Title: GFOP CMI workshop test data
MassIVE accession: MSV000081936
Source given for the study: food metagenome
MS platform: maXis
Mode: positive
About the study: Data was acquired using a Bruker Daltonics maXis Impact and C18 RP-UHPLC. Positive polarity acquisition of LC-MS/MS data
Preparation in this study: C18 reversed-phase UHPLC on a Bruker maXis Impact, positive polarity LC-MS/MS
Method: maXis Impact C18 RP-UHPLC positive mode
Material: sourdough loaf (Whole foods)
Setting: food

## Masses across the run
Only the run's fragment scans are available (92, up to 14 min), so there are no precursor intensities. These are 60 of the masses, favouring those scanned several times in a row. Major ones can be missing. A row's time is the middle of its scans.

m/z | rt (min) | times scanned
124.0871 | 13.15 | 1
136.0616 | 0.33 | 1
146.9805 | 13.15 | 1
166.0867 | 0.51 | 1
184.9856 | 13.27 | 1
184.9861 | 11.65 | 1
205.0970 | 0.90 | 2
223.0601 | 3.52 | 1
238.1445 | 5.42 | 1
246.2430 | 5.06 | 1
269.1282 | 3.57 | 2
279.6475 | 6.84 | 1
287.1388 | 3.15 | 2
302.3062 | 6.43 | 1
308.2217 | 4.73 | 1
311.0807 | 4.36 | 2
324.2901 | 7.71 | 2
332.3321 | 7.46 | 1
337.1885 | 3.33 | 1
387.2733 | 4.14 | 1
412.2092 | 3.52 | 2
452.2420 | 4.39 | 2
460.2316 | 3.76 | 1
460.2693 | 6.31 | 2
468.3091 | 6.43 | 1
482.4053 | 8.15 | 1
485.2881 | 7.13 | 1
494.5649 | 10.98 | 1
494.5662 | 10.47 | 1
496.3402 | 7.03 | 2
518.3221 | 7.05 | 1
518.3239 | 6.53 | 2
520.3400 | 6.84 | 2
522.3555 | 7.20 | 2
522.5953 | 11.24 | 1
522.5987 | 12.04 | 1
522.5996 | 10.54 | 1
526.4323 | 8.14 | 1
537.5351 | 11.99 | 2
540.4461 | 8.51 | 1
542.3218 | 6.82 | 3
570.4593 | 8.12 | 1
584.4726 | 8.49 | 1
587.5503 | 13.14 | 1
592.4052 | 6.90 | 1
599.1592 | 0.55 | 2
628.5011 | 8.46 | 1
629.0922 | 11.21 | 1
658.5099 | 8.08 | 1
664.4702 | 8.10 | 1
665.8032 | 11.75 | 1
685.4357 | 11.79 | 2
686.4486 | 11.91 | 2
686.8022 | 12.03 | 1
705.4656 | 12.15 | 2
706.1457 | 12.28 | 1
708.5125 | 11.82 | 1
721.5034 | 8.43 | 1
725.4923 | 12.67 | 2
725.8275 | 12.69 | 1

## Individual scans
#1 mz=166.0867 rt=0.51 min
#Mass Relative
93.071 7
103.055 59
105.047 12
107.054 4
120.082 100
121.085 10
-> Neutral formula C9H11NO2 ([M+H]+); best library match Phenylalanine, SMILES NC(Cc1ccccc1)C(=O)O. Isomers are not excluded. Compound class: Carboxylic acids and derivatives.
Peaks: 120.082 = C8H10N+ phenylalanine immonium; 103.055 = C8H7+; 93.071 = C7H9+ from *Cc1ccccc1

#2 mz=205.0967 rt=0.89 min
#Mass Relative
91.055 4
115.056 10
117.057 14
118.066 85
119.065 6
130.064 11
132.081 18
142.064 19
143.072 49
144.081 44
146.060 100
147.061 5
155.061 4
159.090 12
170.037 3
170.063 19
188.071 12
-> Level 2: Tryptophan | C11H12N2O2 | [M+H]+ | NC(Cc1c[nH]c2ccccc12)C(=O)O. Belongs to Organoheterocyclic compounds / Indoles and derivatives.
Peaks: 188.071 = C11H10NO2+; 146.060 = C9H8NO+; 144.081 = C10H10N+; 132.081 = C9H10N+ from *Cc1c[nH]c2ccccc12; 118.066 = C8H8N+ from *c1c[nH]c2ccccc12; 117.057 = C8H7N+•; 91.055 = C7H7+

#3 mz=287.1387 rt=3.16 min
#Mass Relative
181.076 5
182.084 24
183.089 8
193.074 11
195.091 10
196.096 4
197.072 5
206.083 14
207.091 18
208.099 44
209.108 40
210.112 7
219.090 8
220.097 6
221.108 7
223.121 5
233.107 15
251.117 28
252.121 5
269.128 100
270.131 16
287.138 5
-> Ion C16H19N2O3+, likely [M+H]+ of C16H18N2O3; structure open. Likely class: Harmala alkaloids.
Peaks: 287.138 = C16H19N2O3+ (precursor); 269.128 = C16H17N2O2+; 251.117 = C16H15N2O+; 233.107 = C16H13N2+; 221.108 = C15H13N2+; 220.097 = C12H14NO3+; 209.108 = C14H13N2+; 208.099 = C14H12N2+•; 207.091 = C14H11N2+; 206.083 = C11H12NO3+; 197.072 = C12H9N2O+; 195.091 = C13H11N2+; 193.074 = C10H11NO3+•; 182.084 = C12H10N2+•; 181.076 = C12H9N2+
Chance of each structure for C16H18N2O3 [M+H]+: 5-(9H-pyrido[3,4-b]indol-1-yl)pentane-1,2,5-triol, OCC(O)CCC(O)c1nccc2c1[nH]c1ccccc12 (in silico) 0.07; CC(C(O)CO)C(O)c1nccc2c1[nH]c1ccccc12 (in silico) 0.05; OCC(O)C(O)CCc1nccc2c1[nH]c1ccccc12 (in silico) 0.03; something else 0.85

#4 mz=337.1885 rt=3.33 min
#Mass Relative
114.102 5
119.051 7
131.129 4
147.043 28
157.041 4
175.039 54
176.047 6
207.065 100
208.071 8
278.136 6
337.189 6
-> Tentatively Sinapoylagmatine, COc1cc(C=CC(=O)NCCCCN=C(N)N)cc(OC)c1O (C16H24N4O4, [M+H]+). Likely class: Cinnamic acids and derivatives.
Peaks: 337.189 = C16H25N4O4+ (precursor); 207.065 = C11H11O4+; 175.039 = C10H7O3+; 114.102 = C5H12N3+
Chance of each structure for C16H24N4O4 [M+H]+: Sinapoylagmatine, COc1cc(C=CC(=O)NCCCCN=C(N)N)cc(OC)c1O 0.66; something else 0.34

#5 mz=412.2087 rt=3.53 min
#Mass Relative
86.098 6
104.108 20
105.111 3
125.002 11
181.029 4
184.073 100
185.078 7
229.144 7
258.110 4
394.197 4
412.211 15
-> A weak lead: LPC 9:1;O, C17H34NO8P, [M+H]+.
Peaks: 412.211 = C17H35NO8P+ (precursor); 258.110 = C8H21NO6P+; 229.144 = C12H21O4+; 184.073 = C5H15NO4P+; 104.108 = C5H14NO+

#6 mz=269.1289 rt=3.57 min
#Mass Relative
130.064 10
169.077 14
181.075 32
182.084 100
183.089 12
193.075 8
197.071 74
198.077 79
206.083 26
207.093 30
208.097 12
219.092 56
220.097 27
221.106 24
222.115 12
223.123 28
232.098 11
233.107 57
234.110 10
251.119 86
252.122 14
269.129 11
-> Tentatively 5-(9H-pyrido[3,4-b]indol-1-yl)pent-2-ene-1,5-diol, OCC=CCC(O)c1nccc2c1[nH]c1ccccc12 or a related isomer (C16H16N2O2, [M+H]+). Likely class: Harmala alkaloids.
Peaks: 269.129 = C16H17N2O2+ (precursor); 251.119 = C16H15N2O+; 233.107 = C16H13N2+; 223.123 = C15H15N2+; 222.115 = C15H14N2+•; 219.092 = C15H11N2+; 207.093 = C14H11N2+; 206.083 = C14H10N2+•; 197.071 = C12H9N2O+; 182.084 = C12H10N2+•; 169.077 = C11H9N2+
Chance of each structure for C16H16N2O2 [M+H]+: 5-(9H-pyrido[3,4-b]indol-1-yl)pent-2-ene-1,5-diol, OCC=CCC(O)c1nccc2c1[nH]c1ccccc12 0.40; [(2R,5S)-5-(9H-pyrido[3,4-b]indol-1-yl)oxolan-2-yl]methanol, OCC1CCC(c2nccc3c2[nH]c2ccccc23)O1 0.08; C=C(CO)CC(O)c1nccc2c1[nH]c1ccccc12 (in silico) 0.04; something else 0.48

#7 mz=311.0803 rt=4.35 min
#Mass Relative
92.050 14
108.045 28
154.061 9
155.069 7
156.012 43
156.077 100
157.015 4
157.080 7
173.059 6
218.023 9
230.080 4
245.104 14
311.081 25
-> Likely Sulfadimethoxine, COc1cc(NS(=O)(=O)c2ccc(N)cc2)nc(OC)n1 (C12H14N4O4S, [M+H]+). Likely class: Benzene and substituted derivatives.
Peaks: 311.081 = C12H15N4O4S+ (precursor); 245.104 = C12H13N4O2+; 218.023 = C6H8N3O4S+ from *S(=O)(=O)Nc1cc(OC)nc(OC)n1; 156.077 = C6H10N3O2+ from *Nc1cc(OC)nc(OC)n1; 156.012 = C6H6NO2S+ from *S(=O)(=O)c1ccc(N)cc1; 154.061 = C6H8N3O2+ from *Nc1cc(OC)nc(OC)n1; 108.045 = C6H6NO+; 92.050 = C6H6N+ from *c1ccc(N)cc1
Chance of each structure for C12H14N4O4S [M+H]+: Sulfadimethoxine, COc1cc(NS(=O)(=O)c2ccc(N)cc2)nc(OC)n1 0.79; sulphamoprine, COc1cc(OC)nc(NS(=O)(=O)c2ccc(N)cc2)n1 0.09; Sulfadoxine, COc1ncnc(NS(=O)(=O)c2ccc(N)cc2)c1OC 0.05; something else 0.07

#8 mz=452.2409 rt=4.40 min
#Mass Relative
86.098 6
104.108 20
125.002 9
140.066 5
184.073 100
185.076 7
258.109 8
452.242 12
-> A weak lead: LPC 12:2;O, C20H38NO8P, [M+H]+.
Peaks: 452.242 = C20H39NO8P+ (precursor); 184.073 = C5H15NO4P+; 104.108 = C5H14NO+

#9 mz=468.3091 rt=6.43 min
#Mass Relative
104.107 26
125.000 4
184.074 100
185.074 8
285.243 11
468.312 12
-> Fragments are those of a lysophosphatidylcholine. Mass fits LPC 14:0, C22H46NO7P, as [M+H]+. Branching and the place of the chain on the backbone are not determined.
Peaks: 468.312 = C22H47NO7P+ (precursor); 285.243 = C17H33O3+; 184.074 = C5H15NO4P+; 104.107 = C5H14NO+

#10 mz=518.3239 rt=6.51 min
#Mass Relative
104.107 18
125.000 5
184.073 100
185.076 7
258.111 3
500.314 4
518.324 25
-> Fragments are those of a lysophosphatidylcholine. Mass fits LPC 18:3, C26H48NO7P, as [M+H]+.
Peaks: 518.324 = C26H49NO7P+ (precursor); 500.314 = C26H47NO6P+; 184.073 = C5H15NO4P+; 125.000 = C2H6O4P+; 104.107 = C5H14NO+

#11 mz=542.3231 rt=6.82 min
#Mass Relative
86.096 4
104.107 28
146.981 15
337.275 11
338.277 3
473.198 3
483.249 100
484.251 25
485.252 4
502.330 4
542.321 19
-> Ion C26H50NNaO7P+, likely [M+Na]+ of C26H50NO7P; structure open. Likely class: Glycerophospholipids.
Peaks: 542.321 = C26H50NNaO7P+ (precursor); 483.249 = C23H41NaO7P+; 337.275 = C21H37O3+; 146.981 = C2H5NaO4P+; 104.107 = C5H14NO+; 86.096 = C5H12N+

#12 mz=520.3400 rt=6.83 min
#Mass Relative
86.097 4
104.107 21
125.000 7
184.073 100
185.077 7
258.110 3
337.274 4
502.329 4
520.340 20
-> Appears at about the same time as scan 11, and the two masses fit one molecule, C26H50NO7P, as [M+Na]+ there and [M+H]+ here. Lipid: LPC 18:2 (C26H50NO7P, [M+H]+).
Peaks: 520.340 = C26H51NO7P+ (precursor); 502.329 = C26H49NO6P+; 184.073 = C5H15NO4P+; 125.000 = C2H6O4P+; 104.107 = C5H14NO+

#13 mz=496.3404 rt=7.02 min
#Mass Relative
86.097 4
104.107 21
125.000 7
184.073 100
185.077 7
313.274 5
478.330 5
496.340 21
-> [M+H]+ of LPC 16:0, C24H50NO7P (rule-based lipid annotation).
Peaks: 496.340 = C24H51NO7P+ (precursor); 478.330 = C24H49NO6P+; 313.274 = C19H37O3+; 184.073 = C5H15NO4P+; 125.000 = C2H6O4P+; 104.107 = C5H14NO+

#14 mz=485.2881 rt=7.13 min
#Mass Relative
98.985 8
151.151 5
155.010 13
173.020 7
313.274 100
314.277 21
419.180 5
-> [M+H]+ of LPG 16:0, C22H45O9P.
Peaks: 313.274 = C19H37O3+; 155.010 = C3H8O5P+; 98.985 = H4O4P+

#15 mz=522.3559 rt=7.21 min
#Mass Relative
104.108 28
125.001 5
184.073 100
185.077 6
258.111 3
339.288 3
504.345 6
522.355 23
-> Level 3: LPC 18:1 | C26H52NO7P | [M+H]+.
Peaks: 522.355 = C26H53NO7P+ (precursor); 504.345 = C26H51NO6P+; 184.073 = C5H15NO4P+; 104.108 = C5H14NO+

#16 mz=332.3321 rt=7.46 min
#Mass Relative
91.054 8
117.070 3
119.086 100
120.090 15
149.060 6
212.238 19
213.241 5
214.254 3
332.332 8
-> [M]+ of C23H42N; probably dodecyl-[(4-ethylphenyl)methyl]-dimethylazanium, CCCCCCCCCCCC[N+](C)(C)Cc1ccc(CC)cc1 or a near isomer. Likely class: Benzene and substituted derivatives.
Peaks: 332.332 = C23H42N+ (precursor); 212.238 = C14H30N+; 119.086 = C9H11+; 91.054 = C7H7+

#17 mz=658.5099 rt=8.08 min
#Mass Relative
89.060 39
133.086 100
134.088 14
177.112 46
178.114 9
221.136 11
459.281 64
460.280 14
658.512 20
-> Ion C33H72NO11+, likely [M+NH4]+ of C33H68O11; structure open. Likely class: Organooxygen compounds.
Peaks: 658.512 = C33H72NO11+ (precursor); 459.281 = C20H43O11+; 177.112 = C8H17O4+; 133.086 = C6H13O3+; 89.060 = C4H9O2+
Chance of each structure for C33H68O11 [M+NH4]+: CCCCCCCCCCCC(C)OCCOCCOCCOCCOCCOCCOCCOCCOCCOCCO 0.13; C13-Alcohol-10-ethoxylate, CCCCCCCCCCCCCOCCOCCOCCOCCOCCOCCOCCOCCOCCOCCO 0.11; something else 0.76

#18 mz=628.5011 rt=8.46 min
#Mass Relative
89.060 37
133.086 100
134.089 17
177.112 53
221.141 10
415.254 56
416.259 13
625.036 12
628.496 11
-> Ion C32H70NO10+, likely [M+NH4]+ of C32H66O10; structure open. Likely class: Organooxygen compounds.
Peaks: 628.496 = C32H70NO10+ (precursor); 415.254 = C18H39O10+; 177.112 = C8H17O4+; 133.086 = C6H13O3+; 89.060 = C4H9O2+
Chance of each structure for C32H66O10 [M+NH4]+: CCCCCCCCCCCCCCOCCOCCOCCOCCOCCOCCOCCOCCOCCO 0.29; CCCCCCCCCCCCC(C)OCCOCCOCCOCCOCCOCCOCCOCCOCCO (in silico) 0.04; something else 0.67

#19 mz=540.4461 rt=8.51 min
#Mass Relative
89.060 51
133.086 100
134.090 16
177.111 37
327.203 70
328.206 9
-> Tentatively CCCCCCCCCCCCCCOCCOCCOCCOCCOCCOCCOCCO or a related isomer (C28H58O8, [M+NH4]+). Likely class: Organooxygen compounds.
Peaks: 327.203 = C14H31O8+

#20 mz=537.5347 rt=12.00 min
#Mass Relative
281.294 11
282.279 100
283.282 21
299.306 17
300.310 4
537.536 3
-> Tentatively N-[2-(hexadecanoylamino)ethyl]hexadecanamide, CCCCCCCCCCCCCCCC(=O)NCCNC(=O)CCCCCCCCCCCCCCC or a related isomer (C34H68N2O2, [M+H]+). Likely class: Fatty Acyls.
Peaks: 537.536 = C34H69N2O2+ (precursor); 299.306 = C18H39N2O+; 282.279 = C18H36NO+; 281.294 = C18H37N2+

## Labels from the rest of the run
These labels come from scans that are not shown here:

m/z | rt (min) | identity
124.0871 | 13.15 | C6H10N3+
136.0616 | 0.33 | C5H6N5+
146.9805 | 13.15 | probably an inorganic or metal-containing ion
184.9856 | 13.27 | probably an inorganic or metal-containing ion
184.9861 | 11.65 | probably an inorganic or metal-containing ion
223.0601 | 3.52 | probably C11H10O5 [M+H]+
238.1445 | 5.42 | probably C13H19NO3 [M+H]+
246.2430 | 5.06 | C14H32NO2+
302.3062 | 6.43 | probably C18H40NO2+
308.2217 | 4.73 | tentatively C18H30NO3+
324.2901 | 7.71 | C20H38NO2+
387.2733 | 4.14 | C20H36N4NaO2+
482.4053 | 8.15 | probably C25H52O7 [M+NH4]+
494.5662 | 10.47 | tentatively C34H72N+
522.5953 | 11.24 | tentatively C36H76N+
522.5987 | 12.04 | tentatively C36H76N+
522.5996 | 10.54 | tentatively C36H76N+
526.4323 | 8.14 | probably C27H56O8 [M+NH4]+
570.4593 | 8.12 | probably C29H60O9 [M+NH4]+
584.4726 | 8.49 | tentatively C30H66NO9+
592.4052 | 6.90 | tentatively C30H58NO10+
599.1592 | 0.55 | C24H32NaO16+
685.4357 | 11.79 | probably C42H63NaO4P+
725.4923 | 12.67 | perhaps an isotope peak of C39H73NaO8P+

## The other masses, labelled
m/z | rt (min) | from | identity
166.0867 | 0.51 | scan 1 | putatively Phenylalanine, C9H11NO2 [M+H]+
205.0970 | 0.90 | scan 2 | putatively Tryptophan, C11H12N2O2 [M+H]+
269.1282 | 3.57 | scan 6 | tentatively 5-(9H-pyrido[3,4-b]indol-1-yl)pent-2-ene-1,5-diol or an isomer, C16H16N2O2 [M+H]+
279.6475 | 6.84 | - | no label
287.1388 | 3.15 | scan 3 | probably C16H18N2O3 [M+H]+
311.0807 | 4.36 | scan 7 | likely Sulfadimethoxine, C12H14N4O4S [M+H]+, often an added standard
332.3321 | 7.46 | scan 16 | likely dodecyl-[(4-ethylphenyl)methyl]-dimethylazanium or an isomer, C23H42N [M]+, usually a lab contaminant
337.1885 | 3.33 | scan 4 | tentatively Sinapoylagmatine, C16H24N4O4 [M+H]+
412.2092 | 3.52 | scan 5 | tentatively LPC 9:1;O, C17H34NO8P [M+H]+
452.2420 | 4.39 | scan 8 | tentatively LPC 12:2;O, C20H38NO8P [M+H]+
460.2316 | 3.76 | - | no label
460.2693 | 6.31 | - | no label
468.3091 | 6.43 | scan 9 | LPC 14:0, C22H46NO7P [M+H]+
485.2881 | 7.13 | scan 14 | LPG 16:0, C22H45O9P [M+H]+
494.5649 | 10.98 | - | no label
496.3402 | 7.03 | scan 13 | LPC 16:0, C24H50NO7P [M+H]+
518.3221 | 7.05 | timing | probably [M+Na]+ of the molecule that gives 496.3402 (LPC 16:0)
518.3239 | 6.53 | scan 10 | LPC 18:3, C26H48NO7P [M+H]+
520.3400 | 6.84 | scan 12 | LPC 18:2, C26H50NO7P [M+H]+
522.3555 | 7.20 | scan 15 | LPC 18:1, C26H52NO7P [M+H]+
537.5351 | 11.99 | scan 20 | tentatively N-[2-(hexadecanoylamino)ethyl]hexadecanamide or an isomer, C34H68N2O2 [M+H]+, usually a lab contaminant
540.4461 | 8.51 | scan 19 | tentatively CCCCCCCCCCCCCCOCCOCCOCCOCCOCCOCCOCCO or an isomer, C28H58O8 [M+NH4]+, usually a lab contaminant
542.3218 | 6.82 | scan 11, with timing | probably [M+Na]+ of the molecule that gives 520.3400 (LPC 18:2)
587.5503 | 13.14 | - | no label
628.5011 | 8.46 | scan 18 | probably C32H66O10 [M+NH4]+
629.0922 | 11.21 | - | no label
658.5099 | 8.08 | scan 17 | probably C33H68O11 [M+NH4]+
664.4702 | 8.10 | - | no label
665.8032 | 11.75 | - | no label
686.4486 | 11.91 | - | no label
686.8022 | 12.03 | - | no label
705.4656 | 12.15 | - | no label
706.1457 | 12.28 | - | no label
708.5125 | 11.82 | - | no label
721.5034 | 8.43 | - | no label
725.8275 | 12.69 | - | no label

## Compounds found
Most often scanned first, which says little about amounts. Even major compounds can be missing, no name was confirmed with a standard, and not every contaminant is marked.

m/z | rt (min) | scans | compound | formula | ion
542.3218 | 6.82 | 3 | LPC 18:2 | C26H50NO7P | probably [M+Na]+
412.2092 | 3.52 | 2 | tentatively LPC 9:1;O | C17H34NO8P | [M+H]+
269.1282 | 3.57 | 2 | tentatively 5-(9H-pyrido[3,4-b]indol-1-yl)pent-2-ene-1,5-diol or an isomer | C16H16N2O2 | [M+H]+
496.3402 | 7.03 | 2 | LPC 16:0 | C24H50NO7P | [M+H]+
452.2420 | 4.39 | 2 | tentatively LPC 12:2;O | C20H38NO8P | [M+H]+
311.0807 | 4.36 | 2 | likely Sulfadimethoxine, often an added standard | C12H14N4O4S | [M+H]+
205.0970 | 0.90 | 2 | putatively Tryptophan | C11H12N2O2 | [M+H]+
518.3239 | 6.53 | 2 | LPC 18:3 | C26H48NO7P | [M+H]+
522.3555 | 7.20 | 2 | LPC 18:1 | C26H52NO7P | [M+H]+
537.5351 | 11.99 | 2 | tentatively N-[2-(hexadecanoylamino)ethyl]hexadecanamide or an isomer, usually a lab contaminant | C34H68N2O2 | [M+H]+
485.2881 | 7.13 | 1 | LPG 16:0 | C22H45O9P | [M+H]+
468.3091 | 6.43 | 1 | LPC 14:0 | C22H46NO7P | [M+H]+
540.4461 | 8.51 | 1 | tentatively CCCCCCCCCCCCCCOCCOCCOCCOCCOCCOCCOCCO or an isomer, usually a lab contaminant | C28H58O8 | [M+NH4]+
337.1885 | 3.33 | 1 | tentatively Sinapoylagmatine | C16H24N4O4 | [M+H]+
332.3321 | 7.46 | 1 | likely dodecyl-[(4-ethylphenyl)methyl]-dimethylazanium or an isomer, usually a lab contaminant | C23H42N | [M]+
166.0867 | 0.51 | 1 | putatively Phenylalanine | C9H11NO2 | [M+H]+